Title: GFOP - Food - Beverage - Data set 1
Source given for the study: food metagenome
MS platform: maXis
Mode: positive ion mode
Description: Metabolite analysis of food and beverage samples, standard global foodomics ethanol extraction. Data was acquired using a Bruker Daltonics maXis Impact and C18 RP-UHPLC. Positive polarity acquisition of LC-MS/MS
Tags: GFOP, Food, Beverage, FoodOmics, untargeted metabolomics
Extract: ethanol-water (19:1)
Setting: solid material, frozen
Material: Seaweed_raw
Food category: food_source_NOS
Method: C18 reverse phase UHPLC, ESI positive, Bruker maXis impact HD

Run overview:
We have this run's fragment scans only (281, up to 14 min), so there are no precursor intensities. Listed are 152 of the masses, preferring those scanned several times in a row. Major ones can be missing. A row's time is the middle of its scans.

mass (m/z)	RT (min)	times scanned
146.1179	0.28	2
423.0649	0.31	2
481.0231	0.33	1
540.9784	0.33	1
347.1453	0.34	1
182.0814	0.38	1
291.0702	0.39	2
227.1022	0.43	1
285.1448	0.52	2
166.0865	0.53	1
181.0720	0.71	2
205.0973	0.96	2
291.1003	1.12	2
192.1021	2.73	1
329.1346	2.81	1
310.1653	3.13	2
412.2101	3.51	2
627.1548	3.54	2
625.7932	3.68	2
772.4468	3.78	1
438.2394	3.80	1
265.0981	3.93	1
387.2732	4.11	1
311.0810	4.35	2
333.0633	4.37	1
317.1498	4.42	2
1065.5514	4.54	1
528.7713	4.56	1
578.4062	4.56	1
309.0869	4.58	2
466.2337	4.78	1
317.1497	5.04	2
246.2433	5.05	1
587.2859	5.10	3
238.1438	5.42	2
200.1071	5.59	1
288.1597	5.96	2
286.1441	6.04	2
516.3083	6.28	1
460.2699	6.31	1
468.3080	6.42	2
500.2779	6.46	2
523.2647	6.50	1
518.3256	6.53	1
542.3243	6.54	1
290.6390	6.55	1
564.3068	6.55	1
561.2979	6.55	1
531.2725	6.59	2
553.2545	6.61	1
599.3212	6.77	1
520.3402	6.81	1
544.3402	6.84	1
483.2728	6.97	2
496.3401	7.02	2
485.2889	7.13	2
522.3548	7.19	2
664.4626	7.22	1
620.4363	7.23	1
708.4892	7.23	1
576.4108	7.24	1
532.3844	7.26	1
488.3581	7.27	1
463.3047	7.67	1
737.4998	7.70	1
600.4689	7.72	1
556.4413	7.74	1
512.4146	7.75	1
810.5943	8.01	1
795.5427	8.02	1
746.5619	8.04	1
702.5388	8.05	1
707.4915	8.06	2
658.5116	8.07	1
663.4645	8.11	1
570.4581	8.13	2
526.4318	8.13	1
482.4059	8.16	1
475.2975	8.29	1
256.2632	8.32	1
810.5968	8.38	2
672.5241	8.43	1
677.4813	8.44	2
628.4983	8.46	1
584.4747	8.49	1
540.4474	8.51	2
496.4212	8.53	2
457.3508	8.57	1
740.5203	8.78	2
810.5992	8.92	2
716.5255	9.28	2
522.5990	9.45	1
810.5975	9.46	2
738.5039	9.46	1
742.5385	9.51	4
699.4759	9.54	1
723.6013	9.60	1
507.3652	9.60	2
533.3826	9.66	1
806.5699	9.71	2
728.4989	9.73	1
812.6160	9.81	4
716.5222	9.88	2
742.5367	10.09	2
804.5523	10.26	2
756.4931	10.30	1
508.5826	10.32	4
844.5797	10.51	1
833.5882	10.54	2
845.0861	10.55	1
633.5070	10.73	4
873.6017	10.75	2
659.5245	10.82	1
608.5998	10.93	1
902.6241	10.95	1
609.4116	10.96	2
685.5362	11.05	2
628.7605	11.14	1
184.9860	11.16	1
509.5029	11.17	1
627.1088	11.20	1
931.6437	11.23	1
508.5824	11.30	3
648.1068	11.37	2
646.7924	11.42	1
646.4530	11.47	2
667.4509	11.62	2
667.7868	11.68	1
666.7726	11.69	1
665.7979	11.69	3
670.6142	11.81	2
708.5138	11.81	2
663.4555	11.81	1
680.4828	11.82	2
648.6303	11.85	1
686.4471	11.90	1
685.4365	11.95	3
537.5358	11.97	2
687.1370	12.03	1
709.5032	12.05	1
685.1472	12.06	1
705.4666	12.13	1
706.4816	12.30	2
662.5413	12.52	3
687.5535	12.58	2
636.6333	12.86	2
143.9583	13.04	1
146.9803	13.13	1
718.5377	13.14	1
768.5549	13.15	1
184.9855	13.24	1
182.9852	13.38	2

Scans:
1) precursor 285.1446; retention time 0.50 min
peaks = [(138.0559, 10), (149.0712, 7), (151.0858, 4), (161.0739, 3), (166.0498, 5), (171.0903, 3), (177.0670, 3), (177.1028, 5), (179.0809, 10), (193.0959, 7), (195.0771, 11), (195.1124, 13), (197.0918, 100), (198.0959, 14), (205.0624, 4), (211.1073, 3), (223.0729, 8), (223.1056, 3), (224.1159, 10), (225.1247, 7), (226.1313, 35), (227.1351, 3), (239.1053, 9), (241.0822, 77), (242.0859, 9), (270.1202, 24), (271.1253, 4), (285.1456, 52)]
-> Tentative: Palythene (C13H20N2O5, [M+H]+), CC=CNC1=C(OC)C(=NCC(=O)O)CC(O)(CO)C1, or a close isomer. Ambiguous: CCC=NC1=C(OC)C(=NCC(=O)O)CC(O)(CO)C1 fits too. Belongs to Organic acids and derivatives > Carboxylic acids and derivatives.
Peak formulas, by exact mass: m/z 285.1456 precursor | m/z 270.1202 C12H18N2O5+• | m/z 241.0822 C10H13N2O5+ (C3H8 lost) | m/z 226.1313 C11H18N2O3+• | m/z 224.1159 C11H16N2O3+• | m/z 197.0918 C9H13N2O3+ (C4H8O2 lost) | m/z 195.1124 C10H15N2O2+ (C3H6O3 lost) | m/z 179.0809 C9H11N2O2+ | m/z 138.0559 C7H8NO2+

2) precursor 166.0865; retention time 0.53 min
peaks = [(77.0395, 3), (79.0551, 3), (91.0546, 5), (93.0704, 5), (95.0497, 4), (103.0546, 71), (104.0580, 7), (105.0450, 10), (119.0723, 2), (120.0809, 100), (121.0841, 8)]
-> Level 2: Phenylalanine | C9H11NO2 | [M+H]+ | NC(Cc1ccccc1)C(=O)O. Class: Carboxylic acids and derivatives.
Peak formulas, by exact mass: m/z 120.0809 C8H10N+ phenylalanine immonium | m/z 103.0546 C8H7+ (CH5NO2 lost) | m/z 95.0497 C6H7O+ (C3H5NO lost) | m/z 93.0704 C7H9+ from *Cc1ccccc1 | m/z 91.0546 C7H7+ benzyl/tropylium | m/z 79.0551 C6H7+ from *c1ccccc1

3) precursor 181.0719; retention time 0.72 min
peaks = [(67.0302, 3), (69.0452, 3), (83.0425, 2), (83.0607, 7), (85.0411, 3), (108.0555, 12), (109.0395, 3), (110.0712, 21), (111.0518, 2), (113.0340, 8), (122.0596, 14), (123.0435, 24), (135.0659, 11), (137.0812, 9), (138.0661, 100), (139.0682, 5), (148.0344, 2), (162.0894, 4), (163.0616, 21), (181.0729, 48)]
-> Theobromine, C7H8N4O2, [M+H]+, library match (level 2). SMILES Cn1cnc2c1c(=O)[nH]c(=O)n2C. Compound class: Organoheterocyclic compounds > Imidazopyrimidines.
Peak formulas, by exact mass: m/z 181.0729 precursor | m/z 163.0616 C7H7N4O+ (H2O lost) | m/z 138.0661 C6H8N3O+ (HNCO lost) | m/z 135.0659 C6H7N4+ (CH2O2 lost) | m/z 113.0340 C4H5N2O2+ (C3H4N2 lost) | m/z 110.0712 C5H8N3+ (C2HNO2 lost) | m/z 109.0395 C5H5N2O+ (C2H4N2O lost) | m/z 108.0555 C5H6N3+ (C2H3NO2 lost) | m/z 83.0607 C4H7N2+ (C3H2N2O2 lost) | m/z 69.0452 C3H5N2+

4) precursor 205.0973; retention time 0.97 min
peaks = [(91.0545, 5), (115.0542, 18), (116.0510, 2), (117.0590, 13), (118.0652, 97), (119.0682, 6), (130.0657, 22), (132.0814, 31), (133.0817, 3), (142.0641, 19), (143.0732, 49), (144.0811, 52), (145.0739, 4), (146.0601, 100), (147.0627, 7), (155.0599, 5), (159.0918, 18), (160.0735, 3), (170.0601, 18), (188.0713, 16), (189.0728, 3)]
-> [M+H]+ of Tryptophan (C11H12N2O2); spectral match. NC(Cc1c[nH]c2ccccc12)C(=O)O. Compound class: Indoles and derivatives.
Peak formulas, by exact mass: m/z 188.0713 C11H10NO2+ (NH3 lost) | m/z 170.0601 C11H8NO+ (H2O + NH3 lost) | m/z 159.0918 C10H11N2+ tryptophan immonium | m/z 146.0601 C9H8NO+ (C2H5NO lost) | m/z 144.0811 C10H10N+ (CH3NO2 lost) | m/z 143.0732 C10H9N+• | m/z 132.0814 C9H10N+ from *Cc1c[nH]c2ccccc12 | m/z 130.0657 C9H8N+ indolylmethyl (quinolinium) | m/z 118.0652 C8H8N+ from *c1c[nH]c2ccccc12 | m/z 115.0542 C9H7+ (C2H6N2O2 lost) | m/z 91.0545 C7H7+

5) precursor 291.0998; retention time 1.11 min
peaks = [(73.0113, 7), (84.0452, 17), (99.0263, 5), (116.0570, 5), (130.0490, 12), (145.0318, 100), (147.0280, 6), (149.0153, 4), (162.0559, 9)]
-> [M+H]+ of C11H18N2O5S; best candidate, uncertain: CC=CSCC(NC(=O)CCC(N)C(=O)O)C(=O)O. Estimated probability 0.65. Class: Carboxylic acids and derivatives.
Chance of each structure for C11H18N2O5S [M+H]+: CC=CSCC(NC(=O)CCC(N)C(=O)O)C(=O)O, p=0.65 | something else, p=0.35
Peak formulas, by exact mass: m/z 162.0559 C9H8NO2+ | m/z 147.0280 C5H7O5+ | m/z 145.0318 C6H9O2S+ | m/z 99.0263 C5H7S+ | m/z 84.0452 C4H6NO+ | m/z 73.0113 C3H5S+

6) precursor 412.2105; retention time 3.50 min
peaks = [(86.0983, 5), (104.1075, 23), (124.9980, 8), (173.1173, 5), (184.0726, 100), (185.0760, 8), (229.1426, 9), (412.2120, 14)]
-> A weak lead: LPC 9:1;O, C17H34NO8P, [M+H]+. Estimated probability 0.51.
Peak formulas, by exact mass: m/z 412.2120 precursor | m/z 184.0726 C5H15NO4P+ | m/z 173.1173 C9H17O3+ | m/z 104.1075 C5H14NO+

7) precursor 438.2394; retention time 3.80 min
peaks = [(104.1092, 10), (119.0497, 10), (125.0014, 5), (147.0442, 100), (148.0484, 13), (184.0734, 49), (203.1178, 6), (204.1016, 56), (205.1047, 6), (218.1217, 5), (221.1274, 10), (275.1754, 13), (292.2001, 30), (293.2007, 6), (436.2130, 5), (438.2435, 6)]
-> [M+H]+ of C25H31N3O4. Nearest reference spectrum Dicoumaroyl Spermidine, O=C(C=Cc1ccc(O)cc1)NCCCNCCCCNC(=O)C=Cc1ccc(O)cc1; the fit is partial, so an isomer is as likely. Belongs to Benzene and substituted derivatives.
Peak formulas, by exact mass: m/z 438.2435 precursor | m/z 275.1754 C16H23N2O2+ | m/z 204.1016 C12H14NO2+ | m/z 203.1178 C12H15N2O+ | m/z 147.0442 C9H7O2+ | m/z 119.0497 C8H7O+

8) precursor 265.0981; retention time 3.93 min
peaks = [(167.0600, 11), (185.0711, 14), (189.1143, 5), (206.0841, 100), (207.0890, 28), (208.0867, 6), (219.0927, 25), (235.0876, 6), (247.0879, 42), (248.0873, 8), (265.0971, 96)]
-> [M+H]+ of C16H12N2O2, probably Perlolyrine, OCc1ccc(-c2nccc3c2[nH]c2ccccc23)o1. Estimated probability 0.74.
Chance of each structure for C16H12N2O2 [M+H]+: Perlolyrine, OCc1ccc(-c2nccc3c2[nH]c2ccccc23)o1, p=0.74 | something else, p=0.26
Peak formulas, by exact mass: m/z 265.0971 precursor | m/z 247.0879 C16H11N2O+ (H2O lost) | m/z 235.0876 C15H11N2O+ (CH2O lost) | m/z 219.0927 C15H11N2+ (CH2O2 lost) | m/z 206.0841 C14H10N2+• | m/z 185.0711 C11H9N2O+ (C5H4O lost) | m/z 167.0600 C11H7N2+ from *c1nccc2c1[nH]c1ccccc12

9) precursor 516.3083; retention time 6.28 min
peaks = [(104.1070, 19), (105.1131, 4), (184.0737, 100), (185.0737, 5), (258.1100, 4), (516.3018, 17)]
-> Fragments are those of a lysophosphatidylcholine. Mass fits LPC 18:4, C26H46NO7P, as [M+H]+.
Peak formulas, by exact mass: m/z 258.1100 C8H21NO6P+ | m/z 184.0737 C5H15NO4P+ | m/z 104.1070 C5H14NO+

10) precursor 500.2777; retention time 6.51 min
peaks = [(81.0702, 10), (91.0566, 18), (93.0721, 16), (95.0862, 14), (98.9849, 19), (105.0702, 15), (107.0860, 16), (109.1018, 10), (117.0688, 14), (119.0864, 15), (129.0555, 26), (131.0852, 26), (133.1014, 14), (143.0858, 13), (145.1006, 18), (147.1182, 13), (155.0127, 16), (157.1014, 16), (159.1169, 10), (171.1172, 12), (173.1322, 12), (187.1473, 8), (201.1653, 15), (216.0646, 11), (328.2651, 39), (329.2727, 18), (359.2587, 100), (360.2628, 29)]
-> [M+H]+ of LPE 20:5, C25H42NO7P (rule-based lipid annotation).
Peak formulas, by exact mass: m/z 359.2587 C23H35O3+ | m/z 329.2727 C22H35NO+• | m/z 328.2651 C22H34NO+ | m/z 173.1322 C13H17+ | m/z 171.1172 C13H15+ | m/z 159.1169 C12H15+ | m/z 157.1014 C12H13+ | m/z 145.1006 C11H13+ | m/z 143.0858 C11H11+ | m/z 133.1014 C10H13+ | m/z 131.0852 C10H11+ | m/z 129.0555 C6H9O3+ | m/z 119.0864 C9H11+ | m/z 109.1018 C8H13+ | m/z 107.0860 C8H11+ | m/z 105.0702 C8H9+ | m/z 98.9849 H4O4P+ | m/z 95.0862 C7H11+ | m/z 81.0702 C6H9+

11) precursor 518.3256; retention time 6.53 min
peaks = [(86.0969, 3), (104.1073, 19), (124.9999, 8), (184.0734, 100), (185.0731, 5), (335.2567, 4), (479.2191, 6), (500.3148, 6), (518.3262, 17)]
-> Lipid: LPC 18:3 (C26H48NO7P, [M+H]+). The chain is known only by its carbons and double bonds.
Peak formulas, by exact mass: m/z 518.3262 precursor | m/z 500.3148 C26H47NO6P+ (H2O lost) | m/z 184.0734 C5H15NO4P+ | m/z 124.9999 C2H6O4P+ | m/z 104.1073 C5H14NO+

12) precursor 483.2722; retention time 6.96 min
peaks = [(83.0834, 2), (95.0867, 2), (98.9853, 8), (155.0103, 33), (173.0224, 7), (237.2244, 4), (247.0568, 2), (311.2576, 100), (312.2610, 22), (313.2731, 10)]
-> A weak lead: LPG 16:1, C22H43O9P, [M+H]+. Estimated probability 0.57.
Peak formulas, by exact mass: m/z 313.2731 C19H37O3+ | m/z 311.2576 C19H35O3+ | m/z 155.0103 C3H8O5P+

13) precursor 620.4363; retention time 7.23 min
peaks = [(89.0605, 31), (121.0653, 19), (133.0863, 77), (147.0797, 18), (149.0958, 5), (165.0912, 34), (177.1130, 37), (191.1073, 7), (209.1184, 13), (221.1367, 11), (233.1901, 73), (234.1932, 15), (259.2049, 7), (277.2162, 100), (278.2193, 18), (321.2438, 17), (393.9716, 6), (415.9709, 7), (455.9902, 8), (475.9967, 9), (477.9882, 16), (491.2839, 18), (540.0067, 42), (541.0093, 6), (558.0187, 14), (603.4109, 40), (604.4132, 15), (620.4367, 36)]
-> [M+NH4]+ of C32H58O10; best candidate, uncertain: Igepal CA, CC(C)(C)CC(C)(C)c1ccc(OCCOCCOCCOCCOCCOCCOCCOCCOCCO)cc1. Estimated probability 0.51. Class: Benzene and substituted derivatives.
Chance of each structure for C32H58O10 [M+NH4]+: Igepal CA, CC(C)(C)CC(C)(C)c1ccc(OCCOCCOCCOCCOCCOCCOCCOCCOCCO)cc1, p=0.51 | CCCCCCCCc1ccc(OCCOCCOCCOCCOCCOCCOCCOCCOCCO)cc1, p=0.13 | CC(C)CCCCCc1ccc(OCCOCCOCCOCCOCCOCCOCCOCCOCCO)cc1, p=0.04 | something else, p=0.32
Peak formulas, by exact mass: m/z 620.4367 precursor | m/z 603.4109 C32H59O10+ (NH3 lost) | m/z 491.2839 C24H43O10+ | m/z 321.2438 C20H33O3+ | m/z 277.2162 C18H29O2+ | m/z 259.2049 C18H27O+ | m/z 233.1901 C16H25O+ | m/z 209.1184 C12H17O3+ | m/z 191.1073 C12H15O2+ | m/z 177.1130 C8H17O4+ | m/z 165.0912 C10H13O2+ | m/z 149.0958 C10H13O+ | m/z 147.0797 C10H11O+ | m/z 133.0863 C6H13O3+ | m/z 121.0653 C8H9O+ | m/z 89.0605 C4H9O2+

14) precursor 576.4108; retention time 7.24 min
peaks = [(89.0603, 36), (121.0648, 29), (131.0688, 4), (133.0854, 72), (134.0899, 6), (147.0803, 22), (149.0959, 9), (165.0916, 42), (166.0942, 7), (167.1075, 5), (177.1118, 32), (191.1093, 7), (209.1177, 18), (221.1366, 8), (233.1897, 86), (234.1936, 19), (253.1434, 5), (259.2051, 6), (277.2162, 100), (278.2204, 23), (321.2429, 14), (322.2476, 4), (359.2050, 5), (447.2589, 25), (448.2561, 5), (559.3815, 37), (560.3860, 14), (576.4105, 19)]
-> [M+NH4]+ of C30H54O9; best candidate, uncertain: Anapoe-X-114, CC(C)(C)CC(C)(C)c1ccc(OCCOCCOCCOCCOCCOCCOCCOCCO)cc1. Estimated probability 0.59.
Chance of each structure for C30H54O9 [M+NH4]+: Anapoe-X-114, CC(C)(C)CC(C)(C)c1ccc(OCCOCCOCCOCCOCCOCCOCCOCCO)cc1, p=0.59 | something else, p=0.41
Peak formulas, by exact mass: m/z 576.4105 precursor | m/z 448.2561 C21H38NO9+ | m/z 447.2589 C22H39O9+ | m/z 277.2162 C18H29O2+ | m/z 259.2051 C18H27O+ | m/z 253.1434 C14H21O4+ | m/z 233.1897 C16H25O+ | m/z 209.1177 C12H17O3+ | m/z 177.1118 C8H17O4+ | m/z 167.1075 C10H15O2+ | m/z 165.0916 C10H13O2+ | m/z 149.0959 C10H13O+ | m/z 147.0803 C10H11O+ | m/z 133.0854 C6H13O3+ | m/z 121.0648 C8H9O+ | m/z 89.0603 C4H9O2+

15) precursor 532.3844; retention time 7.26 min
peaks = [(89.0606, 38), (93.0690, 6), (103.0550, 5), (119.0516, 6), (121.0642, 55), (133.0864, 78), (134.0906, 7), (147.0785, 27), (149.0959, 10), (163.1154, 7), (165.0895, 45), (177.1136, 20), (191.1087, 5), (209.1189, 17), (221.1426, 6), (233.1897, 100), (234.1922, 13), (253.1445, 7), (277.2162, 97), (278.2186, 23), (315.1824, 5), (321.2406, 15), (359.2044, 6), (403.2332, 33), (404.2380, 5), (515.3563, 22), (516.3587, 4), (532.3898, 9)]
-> [M+NH4]+ of C28H50O8, probably CC(C)(C)CC(C)(C)c1ccc(OCCOCCOCCOCCOCCOCCOCCO)cc1. Estimated probability 0.76. Class: Benzene and substituted derivatives.
Chance of each structure for C28H50O8 [M+NH4]+: CC(C)(C)CC(C)(C)c1ccc(OCCOCCOCCOCCOCCOCCOCCO)cc1, p=0.76 | something else, p=0.24
Peak formulas, by exact mass: m/z 532.3898 precursor | m/z 515.3563 C28H51O8+ (NH3 lost) | m/z 403.2332 C20H35O8+ from *c1ccc(OCCOCCOCCOCCOCCOCCOCCO)cc1 | m/z 277.2162 C18H29O2+ from *CCOCCOc1ccc(C(C)(C)CC(C)(C)C)cc1 | m/z 253.1445 C14H21O4+ | m/z 233.1897 C16H25O+ from *CCOc1ccc(C(C)(C)CC(C)(C)C)cc1 | m/z 149.0959 C10H13O+ | m/z 121.0642 C8H9O+ | m/z 103.0550 C8H7+

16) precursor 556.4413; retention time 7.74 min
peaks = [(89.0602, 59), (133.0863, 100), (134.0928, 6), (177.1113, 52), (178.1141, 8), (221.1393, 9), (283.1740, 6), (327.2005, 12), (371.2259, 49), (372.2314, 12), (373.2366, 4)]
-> [M+NH4]+ of C28H58O9; probably Octaethylene glycol monododecyl ether, CCCCCCCCCCCCOCCOCCOCCOCCOCCOCCOCCOCCO or a near isomer. Estimated probability 0.74. Class: Organooxygen compounds.
Peak formulas, by exact mass: m/z 327.2005 C14H31O8+ | m/z 221.1393 C10H21O5+ | m/z 133.0863 C6H13O3+ | m/z 89.0602 C4H9O2+

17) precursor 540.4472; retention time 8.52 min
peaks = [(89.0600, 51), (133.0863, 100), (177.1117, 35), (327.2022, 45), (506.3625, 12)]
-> [M+NH4]+ of C28H58O8; a weak lead is CCCCCCCCCCCCCCOCCOCCOCCOCCOCCOCCOCCO or something close to it. Estimated probability 0.60. Class: Organooxygen compounds.
Peak formulas, by exact mass: m/z 327.2022 C14H31O8+

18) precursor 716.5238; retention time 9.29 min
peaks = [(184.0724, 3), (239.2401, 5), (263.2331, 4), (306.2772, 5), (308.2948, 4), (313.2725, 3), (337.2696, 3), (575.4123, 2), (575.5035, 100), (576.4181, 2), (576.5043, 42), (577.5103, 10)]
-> Level 3: PE 34:2 | C39H74NO8P | [M+H]+.
Peak formulas, by exact mass: m/z 575.5035 C37H67O4+

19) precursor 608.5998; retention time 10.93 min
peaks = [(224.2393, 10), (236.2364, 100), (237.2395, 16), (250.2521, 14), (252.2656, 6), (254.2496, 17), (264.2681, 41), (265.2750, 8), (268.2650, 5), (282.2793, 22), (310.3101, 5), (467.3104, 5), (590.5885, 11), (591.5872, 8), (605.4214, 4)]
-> Fragments are those of a ceramide. Mass fits Cer 39:1;O2, C39H77NO3, as [M+H]+.
Peak formulas, by exact mass: m/z 590.5885 C39H76NO2+ (H2O lost) | m/z 310.3101 C20H40NO+ | m/z 282.2793 C18H36NO+ | m/z 268.2650 C17H34NO+ | m/z 264.2681 C18H34N+ | m/z 250.2521 C17H32N+

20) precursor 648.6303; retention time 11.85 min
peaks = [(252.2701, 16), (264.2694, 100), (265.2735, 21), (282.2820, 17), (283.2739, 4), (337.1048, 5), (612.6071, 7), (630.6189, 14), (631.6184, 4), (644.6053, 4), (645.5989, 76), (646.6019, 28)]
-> [M+H]+ of Cer 42:2;O2, C42H81NO3. Much of the strong signal is not assigned to this ion.

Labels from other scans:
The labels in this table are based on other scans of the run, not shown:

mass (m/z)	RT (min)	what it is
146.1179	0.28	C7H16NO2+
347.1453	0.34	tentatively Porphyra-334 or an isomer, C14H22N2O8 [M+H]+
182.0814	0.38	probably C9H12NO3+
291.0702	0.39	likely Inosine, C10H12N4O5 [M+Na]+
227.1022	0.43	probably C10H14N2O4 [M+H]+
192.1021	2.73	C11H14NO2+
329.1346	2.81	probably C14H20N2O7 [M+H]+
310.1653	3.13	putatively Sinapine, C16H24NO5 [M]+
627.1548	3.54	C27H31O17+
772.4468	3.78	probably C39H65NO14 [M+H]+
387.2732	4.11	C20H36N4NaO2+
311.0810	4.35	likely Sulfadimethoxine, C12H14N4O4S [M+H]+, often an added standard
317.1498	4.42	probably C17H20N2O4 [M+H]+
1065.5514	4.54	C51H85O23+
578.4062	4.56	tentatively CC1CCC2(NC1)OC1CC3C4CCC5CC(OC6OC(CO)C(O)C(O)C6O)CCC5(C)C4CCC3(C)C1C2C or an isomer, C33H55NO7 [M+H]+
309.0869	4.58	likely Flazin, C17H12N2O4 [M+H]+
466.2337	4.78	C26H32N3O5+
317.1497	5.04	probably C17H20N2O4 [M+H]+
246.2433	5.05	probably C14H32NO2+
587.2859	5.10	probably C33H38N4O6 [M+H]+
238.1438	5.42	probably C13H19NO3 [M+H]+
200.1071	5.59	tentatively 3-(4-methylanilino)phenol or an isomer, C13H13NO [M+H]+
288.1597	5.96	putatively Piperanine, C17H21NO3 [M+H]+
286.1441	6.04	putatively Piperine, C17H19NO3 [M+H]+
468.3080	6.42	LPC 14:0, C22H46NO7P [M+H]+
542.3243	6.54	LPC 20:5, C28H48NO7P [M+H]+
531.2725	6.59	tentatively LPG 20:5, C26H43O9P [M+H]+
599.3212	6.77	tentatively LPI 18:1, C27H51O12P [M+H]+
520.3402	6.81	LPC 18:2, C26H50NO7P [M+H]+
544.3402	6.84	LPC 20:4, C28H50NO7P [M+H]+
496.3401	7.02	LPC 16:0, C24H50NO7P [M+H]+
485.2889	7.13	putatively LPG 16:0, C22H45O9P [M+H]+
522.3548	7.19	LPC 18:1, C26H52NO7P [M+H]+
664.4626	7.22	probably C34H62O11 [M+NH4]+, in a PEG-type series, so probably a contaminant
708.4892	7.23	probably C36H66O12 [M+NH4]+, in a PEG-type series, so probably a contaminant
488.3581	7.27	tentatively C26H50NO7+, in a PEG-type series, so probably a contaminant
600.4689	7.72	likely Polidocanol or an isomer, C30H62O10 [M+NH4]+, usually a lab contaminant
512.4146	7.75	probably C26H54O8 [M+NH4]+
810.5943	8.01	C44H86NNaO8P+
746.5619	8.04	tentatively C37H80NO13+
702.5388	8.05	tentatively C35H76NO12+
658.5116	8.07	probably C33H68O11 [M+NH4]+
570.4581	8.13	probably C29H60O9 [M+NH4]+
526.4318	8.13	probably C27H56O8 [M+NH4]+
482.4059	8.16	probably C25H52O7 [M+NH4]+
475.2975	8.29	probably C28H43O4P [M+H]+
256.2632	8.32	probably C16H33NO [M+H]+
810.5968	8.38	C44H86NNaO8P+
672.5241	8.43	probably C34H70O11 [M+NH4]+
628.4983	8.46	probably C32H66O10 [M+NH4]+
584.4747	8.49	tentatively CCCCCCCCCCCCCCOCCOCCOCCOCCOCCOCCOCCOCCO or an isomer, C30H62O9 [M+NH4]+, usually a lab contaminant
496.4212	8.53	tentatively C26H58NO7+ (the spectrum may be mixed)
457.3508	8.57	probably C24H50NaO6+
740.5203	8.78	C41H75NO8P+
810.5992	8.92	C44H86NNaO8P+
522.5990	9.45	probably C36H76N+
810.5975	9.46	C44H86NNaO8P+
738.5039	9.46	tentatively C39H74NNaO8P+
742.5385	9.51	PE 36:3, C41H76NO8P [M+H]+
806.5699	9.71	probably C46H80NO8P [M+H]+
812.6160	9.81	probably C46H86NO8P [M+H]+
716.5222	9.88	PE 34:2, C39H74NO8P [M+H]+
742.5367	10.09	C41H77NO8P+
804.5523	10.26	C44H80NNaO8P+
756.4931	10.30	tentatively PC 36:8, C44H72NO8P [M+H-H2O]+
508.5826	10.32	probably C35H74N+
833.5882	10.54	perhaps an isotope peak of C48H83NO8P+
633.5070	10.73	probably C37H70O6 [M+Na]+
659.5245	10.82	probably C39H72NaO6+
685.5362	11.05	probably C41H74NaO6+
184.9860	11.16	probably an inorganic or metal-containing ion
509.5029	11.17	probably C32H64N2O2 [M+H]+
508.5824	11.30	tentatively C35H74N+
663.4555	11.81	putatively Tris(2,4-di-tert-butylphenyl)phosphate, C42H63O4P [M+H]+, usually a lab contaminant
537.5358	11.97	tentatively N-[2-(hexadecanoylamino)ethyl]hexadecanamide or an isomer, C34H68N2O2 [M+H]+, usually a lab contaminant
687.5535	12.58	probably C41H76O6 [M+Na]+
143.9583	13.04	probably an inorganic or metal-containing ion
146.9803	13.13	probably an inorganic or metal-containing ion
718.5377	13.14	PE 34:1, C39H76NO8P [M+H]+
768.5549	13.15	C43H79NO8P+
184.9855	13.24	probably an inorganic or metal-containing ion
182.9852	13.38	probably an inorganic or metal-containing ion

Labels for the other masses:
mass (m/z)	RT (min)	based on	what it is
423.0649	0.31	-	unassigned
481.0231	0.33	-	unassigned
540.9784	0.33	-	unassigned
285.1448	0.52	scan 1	tentatively Palythene or an isomer, C13H20N2O5 [M+H]+
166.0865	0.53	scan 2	putatively Phenylalanine, C9H11NO2 [M+H]+
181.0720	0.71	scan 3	putatively Theobromine, C7H8N4O2 [M+H]+
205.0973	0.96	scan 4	putatively Tryptophan, C11H12N2O2 [M+H]+
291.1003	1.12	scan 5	tentatively CC=CSCC(NC(=O)CCC(N)C(=O)O)C(=O)O, C11H18N2O5S [M+H]+
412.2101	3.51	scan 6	tentatively LPC 9:1;O, C17H34NO8P [M+H]+
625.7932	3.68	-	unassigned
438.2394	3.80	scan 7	tentatively Dicoumaroyl Spermidine or an isomer, C25H31N3O4 [M+H]+
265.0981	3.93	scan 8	likely Perlolyrine, C16H12N2O2 [M+H]+
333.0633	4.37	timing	probably [M+Na]+ of the molecule that gives 311.0810 (likely Sulfadimethoxine), often an added standard
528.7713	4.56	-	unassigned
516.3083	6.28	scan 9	LPC 18:4, C26H46NO7P [M+H]+
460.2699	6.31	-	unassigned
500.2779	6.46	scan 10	LPE 20:5, C25H42NO7P [M+H]+
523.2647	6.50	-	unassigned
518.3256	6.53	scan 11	LPC 18:3, C26H48NO7P [M+H]+
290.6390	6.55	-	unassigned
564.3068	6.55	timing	probably [M+Na]+ of the molecule that gives 542.3243 (LPC 20:5)
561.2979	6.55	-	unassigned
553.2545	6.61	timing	probably [M+Na]+ of the molecule that gives 531.2725 (tentatively LPG 20:5)
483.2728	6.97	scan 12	tentatively LPG 16:1, C22H43O9P [M+H]+
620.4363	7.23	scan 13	tentatively Igepal CA, C32H58O10 [M+NH4]+, usually a lab contaminant
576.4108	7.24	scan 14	tentatively Anapoe-X-114, C30H54O9 [M+NH4]+, usually a lab contaminant
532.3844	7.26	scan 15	likely CC(C)(C)CC(C)(C)c1ccc(OCCOCCOCCOCCOCCOCCOCCO)cc1, C28H50O8 [M+NH4]+, usually a lab contaminant
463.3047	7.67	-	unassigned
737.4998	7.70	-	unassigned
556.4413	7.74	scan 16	likely Octaethylene glycol monododecyl ether or an isomer, C28H58O9 [M+NH4]+, usually a lab contaminant
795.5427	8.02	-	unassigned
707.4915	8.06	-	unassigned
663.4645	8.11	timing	probably [M+Na]+ of the molecule that gives 658.5116 (C33H68O11)
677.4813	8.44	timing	probably [M+Na]+ of the molecule that gives 672.5241 (C34H70O11)
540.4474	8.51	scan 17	tentatively CCCCCCCCCCCCCCOCCOCCOCCOCCOCCOCCOCCO or an isomer, C28H58O8 [M+NH4]+, usually a lab contaminant
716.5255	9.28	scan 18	PE 34:2, C39H74NO8P [M+H]+
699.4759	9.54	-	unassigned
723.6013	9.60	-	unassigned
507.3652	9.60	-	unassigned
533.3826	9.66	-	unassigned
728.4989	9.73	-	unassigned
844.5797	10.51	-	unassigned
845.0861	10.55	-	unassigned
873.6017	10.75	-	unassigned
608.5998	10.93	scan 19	Cer 39:1;O2, C39H77NO3 [M+H]+
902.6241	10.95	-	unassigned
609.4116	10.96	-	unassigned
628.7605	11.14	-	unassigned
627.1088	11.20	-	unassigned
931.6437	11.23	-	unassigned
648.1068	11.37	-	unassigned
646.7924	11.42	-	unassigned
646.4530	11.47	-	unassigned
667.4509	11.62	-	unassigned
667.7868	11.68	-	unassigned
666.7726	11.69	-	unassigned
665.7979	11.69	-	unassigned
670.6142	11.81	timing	probably [M+Na]+ of the molecule that gives 648.6303 (likely Cer 42:2;O2)
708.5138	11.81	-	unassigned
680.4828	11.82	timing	probably [M+NH4]+ of the molecule that gives 663.4555 (putatively Tris(2,4-di-tert-butylphenyl)phosphate), usually a lab contaminant
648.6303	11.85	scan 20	likely Cer 42:2;O2, C42H81NO3 [M+H]+ (the spectrum may be mixed)
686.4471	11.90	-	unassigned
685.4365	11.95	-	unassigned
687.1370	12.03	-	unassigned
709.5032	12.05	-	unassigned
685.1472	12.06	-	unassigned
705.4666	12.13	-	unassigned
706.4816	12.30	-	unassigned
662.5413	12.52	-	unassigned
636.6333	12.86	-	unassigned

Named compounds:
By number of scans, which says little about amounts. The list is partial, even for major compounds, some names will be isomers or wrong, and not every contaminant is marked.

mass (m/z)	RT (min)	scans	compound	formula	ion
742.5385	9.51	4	PE 36:3	C41H76NO8P	[M+H]+
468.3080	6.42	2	LPC 14:0	C22H46NO7P	[M+H]+
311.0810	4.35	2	likely Sulfadimethoxine, often an added standard	C12H14N4O4S	[M+H]+
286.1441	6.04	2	putatively Piperine	C17H19NO3	[M+H]+
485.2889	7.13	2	putatively LPG 16:0	C22H45O9P	[M+H]+
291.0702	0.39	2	likely Inosine	C10H12N4O5	[M+Na]+
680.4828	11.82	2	putatively Tris(2,4-di-tert-butylphenyl)phosphate, usually a lab contaminant	C42H63O4P	probably [M+NH4]+
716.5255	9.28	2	PE 34:2	C39H74NO8P	[M+H]+
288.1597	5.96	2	putatively Piperanine	C17H21NO3	[M+H]+
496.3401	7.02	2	LPC 16:0	C24H50NO7P	[M+H]+
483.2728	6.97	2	tentatively LPG 16:1	C22H43O9P	[M+H]+
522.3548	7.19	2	LPC 18:1	C26H52NO7P	[M+H]+
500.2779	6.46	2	LPE 20:5	C25H42NO7P	[M+H]+
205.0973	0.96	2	putatively Tryptophan	C11H12N2O2	[M+H]+
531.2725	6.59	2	tentatively LPG 20:5	C26H43O9P	[M+H]+
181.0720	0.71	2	putatively Theobromine	C7H8N4O2	[M+H]+
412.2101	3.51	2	tentatively LPC 9:1;O	C17H34NO8P	[M+H]+
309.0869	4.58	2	likely Flazin	C17H12N2O4	[M+H]+
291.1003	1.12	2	tentatively CC=CSCC(NC(=O)CCC(N)C(=O)O)C(=O)O	C11H18N2O5S	[M+H]+
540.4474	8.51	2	tentatively CCCCCCCCCCCCCCOCCOCCOCCOCCOCCOCCOCCO or an isomer, usually a lab contaminant	C28H58O8	[M+NH4]+
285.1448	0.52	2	tentatively Palythene or an isomer	C13H20N2O5	[M+H]+
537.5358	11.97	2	tentatively N-[2-(hexadecanoylamino)ethyl]hexadecanamide or an isomer, usually a lab contaminant	C34H68N2O2	[M+H]+
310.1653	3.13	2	putatively Sinapine	C16H24NO5	[M]+
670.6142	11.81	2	likely Cer 42:2;O2 (the spectrum may be mixed)	C42H81NO3	probably [M+Na]+
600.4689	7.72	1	likely Polidocanol or an isomer, usually a lab contaminant	C30H62O10	[M+NH4]+
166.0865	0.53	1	putatively Phenylalanine	C9H11NO2	[M+H]+
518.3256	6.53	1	LPC 18:3	C26H48NO7P	[M+H]+
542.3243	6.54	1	LPC 20:5	C28H48NO7P	[M+H]+
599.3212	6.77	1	tentatively LPI 18:1	C27H51O12P	[M+H]+
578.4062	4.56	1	tentatively CC1CCC2(NC1)OC1CC3C4CCC5CC(OC6OC(CO)C(O)C(O)C6O)CCC5(C)C4CCC3(C)C1C2C or an isomer	C33H55NO7	[M+H]+
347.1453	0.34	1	tentatively Porphyra-334 or an isomer	C14H22N2O8	[M+H]+
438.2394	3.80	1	tentatively Dicoumaroyl Spermidine or an isomer	C25H31N3O4	[M+H]+
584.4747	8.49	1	tentatively CCCCCCCCCCCCCCOCCOCCOCCOCCOCCOCCOCCOCCO or an isomer, usually a lab contaminant	C30H62O9	[M+NH4]+
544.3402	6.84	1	LPC 20:4	C28H50NO7P	[M+H]+
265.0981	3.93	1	likely Perlolyrine	C16H12N2O2	[M+H]+
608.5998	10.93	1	Cer 39:1;O2	C39H77NO3	[M+H]+
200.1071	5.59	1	tentatively 3-(4-methylanilino)phenol or an isomer	C13H13NO	[M+H]+
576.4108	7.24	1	tentatively Anapoe-X-114, usually a lab contaminant	C30H54O9	[M+NH4]+
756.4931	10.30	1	tentatively PC 36:8	C44H72NO8P	[M+H-H2O]+
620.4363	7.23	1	tentatively Igepal CA, usually a lab contaminant	C32H58O10	[M+NH4]+
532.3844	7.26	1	likely CC(C)(C)CC(C)(C)c1ccc(OCCOCCOCCOCCOCCOCCOCCO)cc1, usually a lab contaminant	C28H50O8	[M+NH4]+
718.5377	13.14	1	PE 34:1	C39H76NO8P	[M+H]+
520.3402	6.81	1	LPC 18:2	C26H50NO7P	[M+H]+
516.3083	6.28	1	LPC 18:4	C26H46NO7P	[M+H]+
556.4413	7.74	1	likely Octaethylene glycol monododecyl ether or an isomer, usually a lab contaminant	C28H58O9	[M+NH4]+